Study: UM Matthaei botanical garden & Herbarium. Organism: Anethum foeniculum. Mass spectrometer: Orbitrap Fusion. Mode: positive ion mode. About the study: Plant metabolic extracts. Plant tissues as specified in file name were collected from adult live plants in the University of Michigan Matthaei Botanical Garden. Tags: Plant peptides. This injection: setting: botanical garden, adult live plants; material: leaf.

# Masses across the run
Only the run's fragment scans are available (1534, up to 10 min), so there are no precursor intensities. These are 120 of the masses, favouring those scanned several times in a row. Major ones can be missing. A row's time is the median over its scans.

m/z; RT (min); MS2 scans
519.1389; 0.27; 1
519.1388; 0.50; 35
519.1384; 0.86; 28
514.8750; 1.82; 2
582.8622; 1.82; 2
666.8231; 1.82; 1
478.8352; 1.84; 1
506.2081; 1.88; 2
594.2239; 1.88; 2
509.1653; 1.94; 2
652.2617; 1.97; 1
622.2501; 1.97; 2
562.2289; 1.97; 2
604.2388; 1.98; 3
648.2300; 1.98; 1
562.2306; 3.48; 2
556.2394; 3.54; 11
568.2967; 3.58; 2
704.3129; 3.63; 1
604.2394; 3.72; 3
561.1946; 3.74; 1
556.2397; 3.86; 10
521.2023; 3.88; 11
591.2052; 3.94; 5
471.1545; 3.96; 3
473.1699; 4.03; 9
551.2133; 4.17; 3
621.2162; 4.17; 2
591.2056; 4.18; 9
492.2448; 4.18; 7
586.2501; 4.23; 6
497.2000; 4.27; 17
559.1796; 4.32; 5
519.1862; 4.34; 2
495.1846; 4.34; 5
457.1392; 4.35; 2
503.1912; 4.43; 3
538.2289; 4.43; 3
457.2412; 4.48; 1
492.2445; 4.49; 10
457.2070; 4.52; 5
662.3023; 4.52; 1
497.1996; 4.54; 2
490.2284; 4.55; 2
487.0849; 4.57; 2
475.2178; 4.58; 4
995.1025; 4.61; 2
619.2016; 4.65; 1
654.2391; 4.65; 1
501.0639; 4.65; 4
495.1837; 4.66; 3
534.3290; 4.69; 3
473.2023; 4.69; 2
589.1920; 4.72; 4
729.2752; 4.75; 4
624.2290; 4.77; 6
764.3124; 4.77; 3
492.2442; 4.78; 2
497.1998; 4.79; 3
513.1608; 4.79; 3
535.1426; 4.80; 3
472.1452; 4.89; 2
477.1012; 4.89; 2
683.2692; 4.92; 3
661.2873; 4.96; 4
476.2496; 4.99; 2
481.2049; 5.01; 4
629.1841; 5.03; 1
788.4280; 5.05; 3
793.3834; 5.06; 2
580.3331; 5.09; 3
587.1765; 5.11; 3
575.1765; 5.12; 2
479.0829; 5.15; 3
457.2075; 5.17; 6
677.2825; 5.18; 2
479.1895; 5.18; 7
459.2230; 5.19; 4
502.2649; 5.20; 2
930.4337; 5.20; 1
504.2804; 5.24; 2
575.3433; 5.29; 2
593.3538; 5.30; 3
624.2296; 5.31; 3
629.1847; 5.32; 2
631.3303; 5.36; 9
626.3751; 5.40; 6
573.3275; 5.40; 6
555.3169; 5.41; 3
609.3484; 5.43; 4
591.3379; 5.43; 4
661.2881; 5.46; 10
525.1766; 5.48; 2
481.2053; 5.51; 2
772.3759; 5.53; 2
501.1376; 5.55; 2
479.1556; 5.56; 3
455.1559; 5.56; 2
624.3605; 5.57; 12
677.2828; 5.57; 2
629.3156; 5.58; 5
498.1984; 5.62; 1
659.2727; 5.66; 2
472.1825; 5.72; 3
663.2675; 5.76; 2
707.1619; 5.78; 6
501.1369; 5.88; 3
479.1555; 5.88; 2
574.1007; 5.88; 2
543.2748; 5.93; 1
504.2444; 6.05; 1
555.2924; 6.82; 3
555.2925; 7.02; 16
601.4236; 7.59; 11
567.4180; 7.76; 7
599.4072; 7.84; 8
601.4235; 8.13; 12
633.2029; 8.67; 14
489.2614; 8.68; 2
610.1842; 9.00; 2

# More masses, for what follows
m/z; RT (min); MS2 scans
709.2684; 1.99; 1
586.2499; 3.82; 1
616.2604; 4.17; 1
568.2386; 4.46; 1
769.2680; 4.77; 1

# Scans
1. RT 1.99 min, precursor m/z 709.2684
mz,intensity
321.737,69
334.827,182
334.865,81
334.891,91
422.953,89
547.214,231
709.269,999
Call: Likely Secoisolariciresinol diglucoside, COc1cc(CC(COC2OC(CO)C(O)C(O)C2O)C(COC2OC(CO)C(O)C(O)C2O)Cc2ccc(O)c(OC)c2)ccc1O or a close isomer (C32H46O16, [M+Na]+).

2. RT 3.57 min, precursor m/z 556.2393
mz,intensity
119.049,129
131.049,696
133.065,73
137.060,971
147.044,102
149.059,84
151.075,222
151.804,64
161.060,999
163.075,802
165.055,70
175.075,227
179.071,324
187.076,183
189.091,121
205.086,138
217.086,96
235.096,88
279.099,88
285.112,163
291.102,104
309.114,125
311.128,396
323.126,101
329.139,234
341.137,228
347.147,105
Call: Tentatively COc1cc(C(OC2OC(CO)C(O)C(O)C2O)C(CO)Oc2ccc(C=CCO)cc2OC)ccc1O or a related isomer (C26H34O12, [M+NH4]+). (p = 0.53).
Fragment ions:
m/z 329.139 C19H21O5+
m/z 291.102 C19H15O3+
m/z 285.112 C17H17O4+
m/z 235.096 C13H15O4+
m/z 217.086 C13H13O3+
m/z 205.086 C12H13O3+
m/z 189.091 C12H13O2+
m/z 187.076 C12H11O2+
m/z 179.071 C10H11O3+
m/z 175.075 C11H11O2+
m/z 165.055 C9H9O3+
m/z 163.075 C10H11O2+
m/z 161.060 C10H9O2+
m/z 151.075 C9H11O2+
m/z 149.059 C9H9O2+
m/z 147.044 C9H7O2+
m/z 137.060 C8H9O2+
m/z 133.065 C9H9O+
m/z 131.049 C9H7O+
m/z 119.049 C8H7O+

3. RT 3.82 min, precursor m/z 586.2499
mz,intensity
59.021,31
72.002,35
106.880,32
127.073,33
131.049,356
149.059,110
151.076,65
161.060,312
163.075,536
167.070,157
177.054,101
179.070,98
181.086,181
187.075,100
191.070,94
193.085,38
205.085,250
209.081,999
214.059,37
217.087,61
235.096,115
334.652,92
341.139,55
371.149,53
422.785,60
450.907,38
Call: Tentatively COc1cc(C=CCO)ccc1OC(CO)C(OC1OC(CO)C(O)C(O)C1O)c1cc(OC)c(O)c(OC)c1 or a related isomer (C27H36O13, [M+NH4]+). (p = 0.52).
Candidates for C27H36O13 [M+NH4]+, with the chance of each:
COc1cc(C=CCO)ccc1OC(CO)C(OC1OC(CO)C(O)C(O)C1O)c1cc(OC)c(O)c(OC)c1: 15%
COc1cc(C=CCO)ccc1OC(CO)C(O)c1cc(OC)c(OC2OC(CO)C(O)C(O)C2O)c(OC)c1: 7%
Guaiacylglycerol beta-sinapyl ether 7-O-glucoside, COc1cc(C(OC2OC(CO)C(O)C(O)C2O)C(CO)Oc2c(OC)cc(C=CCO)cc2OC)ccc1O: 4%
Citrusin B, COc1cc(C(O)C(CO)Oc2c(OC)cc(C=CCO)cc2OC)ccc1OC1OC(CO)C(O)C(O)C1O: 3%
other: 71%
Fragment ions:
m/z 235.096 C13H15O4+
m/z 217.087 C13H13O3+
m/z 209.081 C11H13O4+
m/z 205.085 C12H13O3+
m/z 191.070 C11H11O3+
m/z 187.075 C12H11O2+
m/z 181.086 C10H13O3+
m/z 179.070 C10H11O3+
m/z 177.054 C10H9O3+
m/z 167.070 C9H11O3+
m/z 163.075 C10H11O2+
m/z 161.060 C10H9O2+
m/z 151.076 C9H11O2+
m/z 149.059 C9H9O2+
m/z 131.049 C9H7O+

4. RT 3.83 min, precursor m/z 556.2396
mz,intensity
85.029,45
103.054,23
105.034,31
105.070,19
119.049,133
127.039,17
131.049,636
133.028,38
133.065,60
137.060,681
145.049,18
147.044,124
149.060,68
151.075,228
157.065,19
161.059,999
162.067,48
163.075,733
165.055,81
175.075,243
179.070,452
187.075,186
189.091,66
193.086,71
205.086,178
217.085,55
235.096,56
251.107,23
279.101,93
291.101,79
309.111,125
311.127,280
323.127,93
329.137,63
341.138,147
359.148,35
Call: Tentatively COc1cc(C(OC2OC(CO)C(O)C(O)C2O)C(CO)Oc2ccc(C=CCO)cc2OC)ccc1O or a related isomer (C26H34O12, [M+NH4]+). (p = 0.53).
Fragment ions:
m/z 329.137 C19H21O5+
m/z 291.101 C19H15O3+
m/z 279.101 C18H15O3+
m/z 235.096 C13H15O4+
m/z 217.085 C13H13O3+
m/z 205.086 C12H13O3+
m/z 193.086 C11H13O3+
m/z 189.091 C12H13O2+
m/z 187.075 C12H11O2+
m/z 179.070 C10H11O3+
m/z 175.075 C11H11O2+
m/z 165.055 C9H9O3+
m/z 163.075 C10H11O2+
m/z 161.059 C10H9O2+
m/z 151.075 C9H11O2+
m/z 149.060 C9H9O2+
m/z 147.044 C9H7O2+
m/z 137.060 C8H9O2+
m/z 133.065 C9H9O+
m/z 131.049 C9H7O+
m/z 119.049 C8H7O+
m/z 85.029 C4H5O2+

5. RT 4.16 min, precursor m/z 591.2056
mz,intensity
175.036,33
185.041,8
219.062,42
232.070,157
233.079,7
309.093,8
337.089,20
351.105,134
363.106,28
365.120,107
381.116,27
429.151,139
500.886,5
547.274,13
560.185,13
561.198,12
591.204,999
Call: Tentatively Citrusin B, COc1cc(C(O)C(CO)Oc2c(OC)cc(C=CCO)cc2OC)ccc1OC1OC(CO)C(O)C(O)C1O or a related isomer (C27H36O13, [M+Na]+). (p = 0.61). Likely class: Lignan glycosides.
Fragment ions:
m/z 591.204 precursor
m/z 561.198 C26H34NaO12+ loss of CH2O
m/z 429.151 C21H26NaO8+
m/z 381.116 C16H22NaO9+
m/z 365.120 C16H22NaO8+
m/z 351.105 C15H20NaO8+
m/z 337.089 C14H18NaO8+
m/z 309.093 C13H18NaO7+
m/z 233.079 C11H14NaO4+
m/z 232.070 C11H13NaO4+•
m/z 219.062 C10H12NaO4+
m/z 175.036 C8H8NaO3+

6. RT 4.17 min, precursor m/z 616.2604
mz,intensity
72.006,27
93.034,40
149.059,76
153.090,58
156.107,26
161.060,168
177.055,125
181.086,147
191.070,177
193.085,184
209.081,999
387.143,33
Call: Tentatively COc1cc(C=CCO)cc(OC)c1OC(CO)C(O)c1cc(OC)c(OC2OC(CO)C(O)C(O)C2O)c(OC)c1 or a related isomer (C28H38O14, [M+NH4]+). (p = 0.52). Likely class: Lignan glycosides.
Candidates for C28H38O14 [M+NH4]+, with the chance of each:
COc1cc(C=CCO)cc(OC)c1OC(CO)C(O)c1cc(OC)c(OC2OC(CO)C(O)C(O)C2O)c(OC)c1: 11%
COc1cc(C(O)C(COC2OC(CO)C(O)C(O)C2O)Oc2c(OC)cc(C=CCO)cc2OC)cc(OC)c1O: 9%
COc1cc(C(O)C(CO)Oc2c(OC)cc(C=CCOC3OC(CO)C(O)C(O)C3O)cc2OC)cc(OC)c1O: 4%
COc1cc(C(O)C(COC2C(O)OC(CO)C(O)C2O)Oc2c(OC)cc(C=CCO)cc2OC)cc(OC)c1O: 3%
other: 73%
Fragment ions:
m/z 209.081 C11H13O4+
m/z 193.085 C11H13O3+
m/z 191.070 C11H11O3+
m/z 181.086 C10H13O3+
m/z 177.055 C10H9O3+
m/z 161.060 C10H9O2+
m/z 153.090 C9H13O2+
m/z 149.059 C9H9O2+

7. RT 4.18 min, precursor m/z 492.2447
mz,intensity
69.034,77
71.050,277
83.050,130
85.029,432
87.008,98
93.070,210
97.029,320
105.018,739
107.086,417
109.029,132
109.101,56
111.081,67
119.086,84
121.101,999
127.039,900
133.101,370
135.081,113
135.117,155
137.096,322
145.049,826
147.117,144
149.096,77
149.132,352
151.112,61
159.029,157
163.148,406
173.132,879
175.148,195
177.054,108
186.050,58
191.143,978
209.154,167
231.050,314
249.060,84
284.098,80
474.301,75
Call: C22H38NO11+; most likely C22H34O11 as [M+NH4]+. No structure assigned. (p = 0.96).
Fragment ions:
m/z 284.098 C9H18NO9+
m/z 249.060 C9H13O8+
m/z 231.050 C9H11O7+
m/z 209.154 C13H21O2+
m/z 191.143 C13H19O+
m/z 177.054 C10H9O3+
m/z 175.148 C13H19+
m/z 173.132 C13H17+
m/z 163.148 C12H19+
m/z 159.029 C6H7O5+
m/z 151.112 C10H15O+
m/z 149.132 C11H17+
m/z 149.096 C10H13O+
m/z 147.117 C11H15+
m/z 145.049 C6H9O4+
m/z 137.096 C9H13O+
m/z 135.117 C10H15+
m/z 135.081 C9H11O+
m/z 133.101 C10H13+
m/z 127.039 C6H7O3+
m/z 121.101 C9H13+
m/z 119.086 C9H11+
m/z 111.081 C7H11O+
m/z 109.101 C8H13+
m/z 109.029 C6H5O2+
m/z 107.086 C8H11+
m/z 105.018 C3H5O4+
m/z 97.029 C5H5O2+
m/z 93.070 C7H9+
m/z 87.008 C3H3O3+
m/z 85.029 C4H5O2+
m/z 83.050 C5H7O+
m/z 71.050 C4H7O+
m/z 69.034 C4H5O+

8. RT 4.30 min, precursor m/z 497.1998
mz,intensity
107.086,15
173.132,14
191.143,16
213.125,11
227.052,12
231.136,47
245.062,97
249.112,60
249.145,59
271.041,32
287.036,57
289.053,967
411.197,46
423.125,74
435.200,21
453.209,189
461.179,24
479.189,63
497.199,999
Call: C22H34NaO11+; most likely C22H34O11 as [M+Na]+. No structure assigned. (p = 0.97).
Fragment ions:
m/z 497.199 precursor
m/z 479.189 C22H32NaO10+ loss of H2O
m/z 453.209 C21H34NaO9+ loss of CO2
m/z 423.125 C18H24NaO10+ loss of C4H10O
m/z 411.197 C19H32NaO8+ loss of C3H2O3
m/z 289.053 C9H14NaO9+
m/z 249.145 C13H22NaO3+
m/z 249.112 C14H17O4+
m/z 245.062 C8H14NaO7+
m/z 231.136 C13H20NaO2+

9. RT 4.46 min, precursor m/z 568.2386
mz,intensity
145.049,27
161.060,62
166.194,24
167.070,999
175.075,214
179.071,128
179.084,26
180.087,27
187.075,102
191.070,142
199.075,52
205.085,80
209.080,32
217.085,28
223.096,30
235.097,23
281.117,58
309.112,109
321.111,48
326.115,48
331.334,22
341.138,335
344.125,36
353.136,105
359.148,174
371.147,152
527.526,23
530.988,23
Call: Tentatively Scorzonoside, COc1cc(C2Oc3c(OC)cc(C=CCO)cc3C2CO)cc(OC)c1OC1OC(CO)C(O)C(O)C1O or a related isomer (C27H34O12, [M+NH4]+). (p = 0.52). Likely class: 2-arylbenzofuran flavonoids.
Candidates for C27H34O12 [M+NH4]+, with the chance of each:
Scorzonoside, COc1cc(C2Oc3c(OC)cc(C=CCO)cc3C2CO)cc(OC)c1OC1OC(CO)C(O)C(O)C1O: 13%
COc1cc(C2Oc3c(OC)cc(C=CCO)cc3C2COC2OC(CO)C(O)C(O)C2O)cc(OC)c1O: 4%
other: 83%
Fragment ions:
m/z 359.148 C20H23O6+
m/z 341.138 C20H21O5+
m/z 309.112 C19H17O4+
m/z 281.117 C18H17O3+
m/z 205.085 C12H13O3+
m/z 199.075 C13H11O2+
m/z 191.070 C11H11O3+
m/z 187.075 C12H11O2+
m/z 179.071 C10H11O3+
m/z 175.075 C11H11O2+
m/z 167.070 C9H11O3+
m/z 161.060 C10H9O2+

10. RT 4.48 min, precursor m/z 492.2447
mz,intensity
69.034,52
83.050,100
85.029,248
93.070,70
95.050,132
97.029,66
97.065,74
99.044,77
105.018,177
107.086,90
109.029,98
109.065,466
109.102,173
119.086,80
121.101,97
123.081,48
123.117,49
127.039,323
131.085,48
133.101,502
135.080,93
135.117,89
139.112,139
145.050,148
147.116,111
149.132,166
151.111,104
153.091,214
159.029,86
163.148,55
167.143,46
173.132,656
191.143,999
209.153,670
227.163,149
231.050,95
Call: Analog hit: a known compound | CC(=O)CCC1=C(C)C(OC2OC(CO)C(O)C(O)C2O)C(O)CC1(C)C | [M+NH4]+ | delta +86.0004 | +C3H2O3. Ion C22H38NO11+, neutral C22H34O11. The formula is firmer than the structure.
Fragment ions:
m/z 231.050 C9H11O7+
m/z 227.163 C13H23O3+
m/z 209.153 C13H21O2+
m/z 191.143 C13H19O+
m/z 173.132 C13H17+
m/z 163.148 C12H19+
m/z 151.111 C10H15O+
m/z 149.132 C11H17+
m/z 147.116 C11H15+
m/z 145.050 C6H9O4+
m/z 135.117 C10H15+
m/z 135.080 C9H11O+
m/z 133.101 C10H13+
m/z 131.085 C10H11+
m/z 123.081 C8H11O+
m/z 121.101 C9H13+
m/z 119.086 C9H11+
m/z 109.102 C8H13+
m/z 109.065 C7H9O+
m/z 107.086 C8H11+
m/z 97.065 C6H9O+
m/z 97.029 C5H5O2+
m/z 95.050 C6H7O+
m/z 93.070 C7H9+
m/z 85.029 C4H5O2+
m/z 83.050 C5H7O+
m/z 69.034 C4H5O+

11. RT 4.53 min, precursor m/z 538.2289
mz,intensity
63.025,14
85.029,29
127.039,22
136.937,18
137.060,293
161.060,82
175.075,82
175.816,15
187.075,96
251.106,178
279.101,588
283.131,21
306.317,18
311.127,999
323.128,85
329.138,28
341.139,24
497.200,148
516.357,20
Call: Tentatively Dehydrodiconiferyl alcohol 4-O-beta-D-glucopyranoside, COc1cc(C2Oc3c(OC)cc(C=CCO)cc3C2CO)ccc1OC1OC(CO)C(O)C(O)C1O or a related isomer (C26H32O11, [M+NH4]+). (p = 0.63). Likely class: 2-arylbenzofuran flavonoids.
Fragment ions:
m/z 497.200 C24H33O11+ loss of C2H3N
m/z 311.127 C19H19O4+
m/z 279.101 C18H15O3+
m/z 251.106 C17H15O2+
m/z 187.075 C12H11O2+
m/z 175.075 C11H11O2+
m/z 161.060 C10H9O2+
m/z 137.060 C8H9O2+

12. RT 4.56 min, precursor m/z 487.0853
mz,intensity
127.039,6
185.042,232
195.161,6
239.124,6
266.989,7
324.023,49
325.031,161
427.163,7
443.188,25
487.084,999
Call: Tentatively Hyperoside, O=c1c(OC2OC(CO)C(O)C(O)C2O)c(-c2ccc(O)c(O)c2)oc2cc(O)cc(O)c12 or a related isomer (C21H20O12, [M+Na]+). (p = 0.65). Likely class: Flavonoids.
Fragment ions:
m/z 487.084 precursor
m/z 325.031 C15H10NaO7+
m/z 324.023 C15H9NaO7+•
m/z 185.042 C6H10NaO5+

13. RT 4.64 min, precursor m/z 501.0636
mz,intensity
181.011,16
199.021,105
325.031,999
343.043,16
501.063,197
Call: Likely Quercetin-3-O-glucuronide, O=C(O)C1OC(Oc2c(-c3ccc(O)c(O)c3)oc3cc(O)cc(O)c3c2=O)C(O)C(O)C1O or a close isomer (C21H18O13, [M+Na]+). (p = 0.84). Likely class: Flavonoids.
Fragment ions:
m/z 501.063 precursor
m/z 325.031 C15H10NaO7+
m/z 199.021 C6H8NaO6+

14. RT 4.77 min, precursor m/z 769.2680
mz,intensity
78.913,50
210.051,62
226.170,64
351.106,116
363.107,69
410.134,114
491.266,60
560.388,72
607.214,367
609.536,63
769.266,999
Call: Tentatively COc1cc(C2OC(c3cc(OC)c(OC(CO)C(O)c4ccc(OC5OC(CO)C(O)C(O)C5O)c(OC)c4)c(OC)c3)C3COCC23)ccc1O or a related isomer (C37H46O16, [M+Na]+). This scan alone may not settle the call. (p = 0.51).
Fragment ions:
m/z 769.266 precursor
m/z 607.214 C31H36NaO11+
m/z 491.266 C27H39O8+
m/z 410.134 C21H23NaO7+•

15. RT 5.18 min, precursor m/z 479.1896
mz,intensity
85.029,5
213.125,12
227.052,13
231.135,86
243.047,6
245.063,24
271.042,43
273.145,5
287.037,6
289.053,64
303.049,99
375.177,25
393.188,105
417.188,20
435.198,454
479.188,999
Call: C22H32NaO10+; most likely C22H32O10 as [M+Na]+. No structure assigned. (p = 0.96).
Candidates for C22H32O10 [M+Na]+, with the chance of each:
CC1=CC(=O)CC(C)(C)C1C=CC(C)OC1OC(COC(=O)CC(=O)O)C(O)C(O)C1O (in silico): 16%
other: 84%
Fragment ions:
m/z 479.188 precursor
m/z 435.198 C21H32NaO8+ loss of CO2
m/z 417.188 C21H30NaO7+ loss of CH2O3
m/z 393.188 C19H30NaO7+ loss of C3H2O3
m/z 375.177 C19H28NaO6+
m/z 303.049 C13H12NaO7+
m/z 289.053 C9H14NaO9+
m/z 271.042 C9H12NaO8+
m/z 245.063 C8H14NaO7+
m/z 231.135 C13H20NaO2+

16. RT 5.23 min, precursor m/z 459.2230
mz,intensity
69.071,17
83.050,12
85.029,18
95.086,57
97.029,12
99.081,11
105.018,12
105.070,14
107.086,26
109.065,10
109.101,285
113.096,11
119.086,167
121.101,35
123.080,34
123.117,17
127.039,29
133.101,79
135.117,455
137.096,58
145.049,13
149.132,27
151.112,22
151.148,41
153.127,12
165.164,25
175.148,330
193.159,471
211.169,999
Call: Tentatively CC1=CC(=O)CC(C)(C)C1CCC(C)OC1OC(COC(=O)CC(=O)O)C(O)C(O)C1O or a related isomer (C22H34O10, [M+H]+). (p = 0.70). Likely class: Fatty Acyls.
Fragment ions:
m/z 211.169 C13H23O2+
m/z 193.159 C13H21O+
m/z 175.148 C13H19+
m/z 151.148 C11H19+
m/z 137.096 C9H13O+
m/z 135.117 C10H15+
m/z 133.101 C10H13+
m/z 119.086 C9H11+
m/z 109.101 C8H13+
m/z 95.086 C7H11+

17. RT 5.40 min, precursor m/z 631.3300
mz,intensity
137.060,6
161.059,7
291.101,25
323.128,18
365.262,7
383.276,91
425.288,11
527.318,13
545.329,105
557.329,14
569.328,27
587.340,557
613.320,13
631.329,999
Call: C29H52NaO13+; most likely C29H52O13 as [M+Na]+. No structure assigned. (p = 0.83).
Fragment ions:
m/z 631.329 precursor
m/z 587.340 C28H52NaO11+ loss of CO2
m/z 569.328 C28H50NaO10+ loss of CH2O3
m/z 545.329 C26H50NaO10+ loss of C3H2O3
m/z 383.276 C20H40NaO5+
m/z 291.101 C19H15O3+

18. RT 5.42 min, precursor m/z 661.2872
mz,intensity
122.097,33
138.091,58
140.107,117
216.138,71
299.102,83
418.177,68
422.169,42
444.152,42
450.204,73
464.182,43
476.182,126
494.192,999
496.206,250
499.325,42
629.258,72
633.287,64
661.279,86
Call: C35H41N4O9+; most likely C35H40N4O9 as [M+H]+. No structure assigned. (p = 0.93). Likely class: Tetrapyrroles and derivatives.
Fragment ions:
m/z 629.258 C34H37N4O8+ loss of CH4O
m/z 496.206 C26H30N3O7+
m/z 494.192 C26H28N3O7+
m/z 476.182 C26H26N3O6+
m/z 464.182 C25H26N3O6+
m/z 450.204 C25H28N3O5+
m/z 418.177 C24H24N3O4+
m/z 299.102 C16H15N2O4+
m/z 216.138 C14H18NO+
m/z 140.107 C8H14NO+
m/z 138.091 C8H12NO+

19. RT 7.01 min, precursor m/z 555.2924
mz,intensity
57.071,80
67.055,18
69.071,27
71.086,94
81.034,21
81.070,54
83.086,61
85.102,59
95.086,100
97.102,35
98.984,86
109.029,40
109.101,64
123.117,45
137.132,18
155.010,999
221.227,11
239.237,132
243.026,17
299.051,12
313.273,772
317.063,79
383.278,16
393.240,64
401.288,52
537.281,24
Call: A weak lead: LPI 16:0, C25H49O12P, [M+H-H2O]+. (p = 0.68).
Fragment ions:
m/z 393.240 C19H38O6P+
m/z 317.063 C9H18O10P+
m/z 313.273 C19H37O3+
m/z 239.237 C16H31O+
m/z 155.010 C3H8O5P+
m/z 123.117 C9H15+
m/z 109.101 C8H13+
m/z 109.029 C6H5O2+
m/z 98.984 H4O4P+
m/z 95.086 C7H11+
m/z 85.102 C6H13+
m/z 83.086 C6H11+
m/z 81.070 C6H9+
m/z 71.086 C5H11+
m/z 57.071 C4H9+

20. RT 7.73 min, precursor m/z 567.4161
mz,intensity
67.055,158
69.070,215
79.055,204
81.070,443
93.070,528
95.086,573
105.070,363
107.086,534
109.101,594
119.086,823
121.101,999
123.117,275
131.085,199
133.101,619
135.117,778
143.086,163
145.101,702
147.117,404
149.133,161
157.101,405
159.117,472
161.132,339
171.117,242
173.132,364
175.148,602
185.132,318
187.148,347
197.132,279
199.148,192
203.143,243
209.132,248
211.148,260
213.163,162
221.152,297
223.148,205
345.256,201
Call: C40H55O2+; most likely C40H54O2 as [M+H]+. No structure assigned. (p = 0.84). Likely class: Prenol lipids.
Candidates for C40H54O2 [M+H]+, with the chance of each:
Diatoxanthin, CC(C#CC1=C(C)CC(O)CC1(C)C)=CC=CC(C)=CC=CC=C(C)C=CC=C(C)C=CC1=C(C)CC(O)CC1(C)C: 11%
other: 89%
Fragment ions:
m/z 345.256 C26H33+
m/z 223.148 C17H19+
m/z 213.163 C16H21+
m/z 211.148 C16H19+
m/z 209.132 C16H17+
m/z 203.143 C14H19O+
m/z 199.148 C15H19+
m/z 197.132 C15H17+
m/z 187.148 C14H19+
m/z 185.132 C14H17+
m/z 175.148 C13H19+
m/z 173.132 C13H17+
m/z 171.117 C13H15+
m/z 161.132 C12H17+
m/z 159.117 C12H15+
m/z 157.101 C12H13+
m/z 149.133 C11H17+
m/z 147.117 C11H15+
m/z 145.101 C11H13+
m/z 143.086 C11H11+
m/z 135.117 C10H15+
m/z 133.101 C10H13+
m/z 131.085 C10H11+
m/z 123.117 C9H15+
m/z 121.101 C9H13+
m/z 119.086 C9H11+
m/z 109.101 C8H13+
m/z 107.086 C8H11+
m/z 105.070 C8H9+
m/z 95.086 C7H11+
m/z 93.070 C7H9+
m/z 81.070 C6H9+
m/z 79.055 C6H7+
m/z 69.070 C5H9+
m/z 67.055 C5H7+

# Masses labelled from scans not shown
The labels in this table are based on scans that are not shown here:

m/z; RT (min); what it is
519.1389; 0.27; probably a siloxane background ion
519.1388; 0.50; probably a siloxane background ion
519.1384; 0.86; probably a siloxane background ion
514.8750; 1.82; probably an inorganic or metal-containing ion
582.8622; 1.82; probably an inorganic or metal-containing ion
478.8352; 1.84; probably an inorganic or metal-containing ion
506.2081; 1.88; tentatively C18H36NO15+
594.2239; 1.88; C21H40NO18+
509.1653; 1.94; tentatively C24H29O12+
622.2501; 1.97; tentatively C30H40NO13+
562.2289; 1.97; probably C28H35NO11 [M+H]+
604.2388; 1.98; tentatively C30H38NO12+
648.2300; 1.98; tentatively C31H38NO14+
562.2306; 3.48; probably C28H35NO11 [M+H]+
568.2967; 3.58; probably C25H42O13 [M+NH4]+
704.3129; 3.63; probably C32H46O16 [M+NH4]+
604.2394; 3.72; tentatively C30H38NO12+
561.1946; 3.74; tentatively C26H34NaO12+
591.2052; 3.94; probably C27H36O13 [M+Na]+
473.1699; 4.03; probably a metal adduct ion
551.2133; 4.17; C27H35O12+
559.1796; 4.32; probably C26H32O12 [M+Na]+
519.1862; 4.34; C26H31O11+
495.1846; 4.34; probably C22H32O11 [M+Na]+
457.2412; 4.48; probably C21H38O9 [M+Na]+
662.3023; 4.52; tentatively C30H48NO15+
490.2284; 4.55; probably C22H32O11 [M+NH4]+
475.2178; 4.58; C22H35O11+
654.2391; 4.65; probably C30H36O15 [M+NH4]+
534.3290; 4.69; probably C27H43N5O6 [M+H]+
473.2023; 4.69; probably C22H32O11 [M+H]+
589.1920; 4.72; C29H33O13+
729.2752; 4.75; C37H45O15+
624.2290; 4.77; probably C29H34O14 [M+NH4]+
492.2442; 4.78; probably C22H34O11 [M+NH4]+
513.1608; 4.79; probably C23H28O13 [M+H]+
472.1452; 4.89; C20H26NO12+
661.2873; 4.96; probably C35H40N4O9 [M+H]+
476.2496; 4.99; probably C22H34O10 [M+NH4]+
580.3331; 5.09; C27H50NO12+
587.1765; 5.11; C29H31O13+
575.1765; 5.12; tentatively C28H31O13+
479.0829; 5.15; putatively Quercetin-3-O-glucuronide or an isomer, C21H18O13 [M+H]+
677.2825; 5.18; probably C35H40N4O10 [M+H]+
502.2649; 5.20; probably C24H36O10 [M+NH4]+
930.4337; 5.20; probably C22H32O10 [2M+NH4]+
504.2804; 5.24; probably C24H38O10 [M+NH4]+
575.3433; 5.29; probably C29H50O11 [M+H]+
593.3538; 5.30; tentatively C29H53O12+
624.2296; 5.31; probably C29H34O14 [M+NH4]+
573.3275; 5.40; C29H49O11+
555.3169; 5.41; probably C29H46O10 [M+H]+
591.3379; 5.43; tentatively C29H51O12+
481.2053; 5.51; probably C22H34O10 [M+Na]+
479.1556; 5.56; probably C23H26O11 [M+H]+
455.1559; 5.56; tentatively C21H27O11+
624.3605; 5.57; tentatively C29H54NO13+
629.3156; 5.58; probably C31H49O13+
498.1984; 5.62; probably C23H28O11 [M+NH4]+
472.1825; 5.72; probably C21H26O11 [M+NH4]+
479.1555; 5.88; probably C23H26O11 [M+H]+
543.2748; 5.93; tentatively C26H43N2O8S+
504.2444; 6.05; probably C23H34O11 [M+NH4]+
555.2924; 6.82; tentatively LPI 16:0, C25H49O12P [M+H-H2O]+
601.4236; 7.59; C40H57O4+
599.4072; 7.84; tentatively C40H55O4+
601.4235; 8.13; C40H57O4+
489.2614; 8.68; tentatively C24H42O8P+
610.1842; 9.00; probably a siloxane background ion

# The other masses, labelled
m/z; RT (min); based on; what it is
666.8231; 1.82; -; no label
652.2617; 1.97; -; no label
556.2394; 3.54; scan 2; tentatively COc1cc(C(OC2OC(CO)C(O)C(O)C2O)C(CO)Oc2ccc(C=CCO)cc2OC)ccc1O or an isomer, C26H34O12 [M+NH4]+
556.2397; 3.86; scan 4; tentatively COc1cc(C(OC2OC(CO)C(O)C(O)C2O)C(CO)Oc2ccc(C=CCO)cc2OC)ccc1O or an isomer, C26H34O12 [M+NH4]+
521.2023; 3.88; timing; probably [M+H-H2O]+ of the molecule that gives 556.2397 (C26H34O12)
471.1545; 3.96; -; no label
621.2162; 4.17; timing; probably [M+Na]+ of the molecule that gives 616.2604 (C28H38O14)
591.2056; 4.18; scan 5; tentatively Citrusin B or an isomer, C27H36O13 [M+Na]+
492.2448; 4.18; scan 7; probably C22H34O11 [M+NH4]+
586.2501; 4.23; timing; probably [M+NH4]+ of the molecule that gives 591.2056 (tentatively Citrusin B or an isomer)
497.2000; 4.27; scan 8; probably C22H34O11 [M+Na]+
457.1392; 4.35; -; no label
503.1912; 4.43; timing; probably [M+H-H2O]+ of the molecule that gives 538.2289 (C26H32O11)
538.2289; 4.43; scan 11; tentatively Dehydrodiconiferyl alcohol 4-O-beta-D-glucopyranoside or an isomer, C26H32O11 [M+NH4]+
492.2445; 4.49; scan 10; probably C22H34O11 [M+NH4]+
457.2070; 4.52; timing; probably [M+H-H2O]+ of the molecule that gives 492.2445 (C22H34O11)
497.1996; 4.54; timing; probably [M+Na]+ of the molecule that gives 492.2445 (C22H34O11)
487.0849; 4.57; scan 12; tentatively Hyperoside or an isomer, C21H20O12 [M+Na]+
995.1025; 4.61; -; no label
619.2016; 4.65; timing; probably [M+H-H2O]+ of the molecule that gives 654.2391 (C30H36O15)
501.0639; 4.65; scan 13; likely Quercetin-3-O-glucuronide or an isomer, C21H18O13 [M+Na]+
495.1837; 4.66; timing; probably [M+Na]+ of the molecule that gives 473.2023 (C22H32O11)
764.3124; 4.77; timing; probably [M+NH4]+ of the molecule that gives 769.2680 (C37H46O16)
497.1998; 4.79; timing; probably [M+Na]+ of the molecule that gives 492.2442 (C22H34O11)
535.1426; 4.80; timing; probably [M+Na]+ of the molecule that gives 513.1608 (C23H28O13)
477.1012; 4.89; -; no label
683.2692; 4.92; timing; probably [M+Na]+ of the molecule that gives 661.2873 (C35H40N4O9)
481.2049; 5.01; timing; probably [M+Na]+ of the molecule that gives 476.2496 (C22H34O10)
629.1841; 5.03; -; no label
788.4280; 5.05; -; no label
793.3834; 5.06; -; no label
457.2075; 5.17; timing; probably [M+H]+ of the molecule that gives 479.1895 (C22H32O10)
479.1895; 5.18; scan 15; probably C22H32O10 [M+Na]+
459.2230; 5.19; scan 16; tentatively CC1=CC(=O)CC(C)(C)C1CCC(C)OC1OC(COC(=O)CC(=O)O)C(O)C(O)C1O or an isomer, C22H34O10 [M+H]+
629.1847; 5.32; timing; probably [M+Na]+ of the molecule that gives 624.2296 (C29H34O14)
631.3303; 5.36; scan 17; probably C29H52O13 [M+Na]+
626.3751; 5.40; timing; probably [M+NH4]+ of the molecule that gives 631.3303 (C29H52O13)
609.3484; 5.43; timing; probably [M+H]+ of the molecule that gives 631.3303 (C29H52O13)
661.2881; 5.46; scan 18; probably C35H40N4O9 [M+H]+
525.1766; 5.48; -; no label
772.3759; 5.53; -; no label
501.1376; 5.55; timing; probably [M+Na]+ of the molecule that gives 479.1556 (C23H26O11)
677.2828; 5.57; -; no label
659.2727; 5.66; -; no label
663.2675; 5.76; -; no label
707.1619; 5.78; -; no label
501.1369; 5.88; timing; probably [M+Na]+ of the molecule that gives 479.1555 (C23H26O11)
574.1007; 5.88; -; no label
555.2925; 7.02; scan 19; tentatively LPI 16:0, C25H49O12P [M+H-H2O]+
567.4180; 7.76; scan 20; probably C40H54O2 [M+H]+
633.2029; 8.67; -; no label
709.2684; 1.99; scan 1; likely Secoisolariciresinol diglucoside or an isomer, C32H46O16 [M+Na]+
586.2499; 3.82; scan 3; tentatively COc1cc(C=CCO)ccc1OC(CO)C(OC1OC(CO)C(O)C(O)C1O)c1cc(OC)c(O)c(OC)c1 or an isomer, C27H36O13 [M+NH4]+
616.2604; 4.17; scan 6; tentatively COc1cc(C=CCO)cc(OC)c1OC(CO)C(O)c1cc(OC)c(OC2OC(CO)C(O)C(O)C2O)c(OC)c1 or an isomer, C28H38O14 [M+NH4]+
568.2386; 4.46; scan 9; tentatively Scorzonoside or an isomer, C27H34O12 [M+NH4]+
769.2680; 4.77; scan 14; tentatively COc1cc(C2OC(c3cc(OC)c(OC(CO)C(O)c4ccc(OC5OC(CO)C(O)C(O)C5O)c(OC)c4)c(OC)c3)C3COCC23)ccc1O or an isomer, C37H46O16 [M+Na]+

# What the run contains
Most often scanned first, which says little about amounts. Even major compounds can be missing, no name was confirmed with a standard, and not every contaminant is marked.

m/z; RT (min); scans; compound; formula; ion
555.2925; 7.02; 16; tentatively LPI 16:0; C25H49O12P; [M+H-H2O]+
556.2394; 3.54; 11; tentatively COc1cc(C(OC2OC(CO)C(O)C(O)C2O)C(CO)Oc2ccc(C=CCO)cc2OC)ccc1O or an isomer; C26H34O12; [M+NH4]+
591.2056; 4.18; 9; tentatively Citrusin B or an isomer; C27H36O13; [M+Na]+
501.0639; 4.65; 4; likely Quercetin-3-O-glucuronide or an isomer; C21H18O13; [M+Na]+
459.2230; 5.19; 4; tentatively CC1=CC(=O)CC(C)(C)C1CCC(C)OC1OC(COC(=O)CC(=O)O)C(O)C(O)C1O or an isomer; C22H34O10; [M+H]+
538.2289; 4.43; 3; tentatively Dehydrodiconiferyl alcohol 4-O-beta-D-glucopyranoside or an isomer; C26H32O11; [M+NH4]+
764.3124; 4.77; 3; tentatively COc1cc(C2OC(c3cc(OC)c(OC(CO)C(O)c4ccc(OC5OC(CO)C(O)C(O)C5O)c(OC)c4)c(OC)c3)C3COCC23)ccc1O or an isomer; C37H46O16; probably [M+NH4]+
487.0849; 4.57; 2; tentatively Hyperoside or an isomer; C21H20O12; [M+Na]+
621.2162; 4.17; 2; tentatively COc1cc(C=CCO)cc(OC)c1OC(CO)C(O)c1cc(OC)c(OC2OC(CO)C(O)C(O)C2O)c(OC)c1 or an isomer; C28H38O14; probably [M+Na]+
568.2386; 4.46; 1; tentatively Scorzonoside or an isomer; C27H34O12; [M+NH4]+
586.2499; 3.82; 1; tentatively COc1cc(C=CCO)ccc1OC(CO)C(OC1OC(CO)C(O)C(O)C1O)c1cc(OC)c(O)c(OC)c1 or an isomer; C27H36O13; [M+NH4]+
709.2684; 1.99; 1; likely Secoisolariciresinol diglucoside or an isomer; C32H46O16; [M+Na]+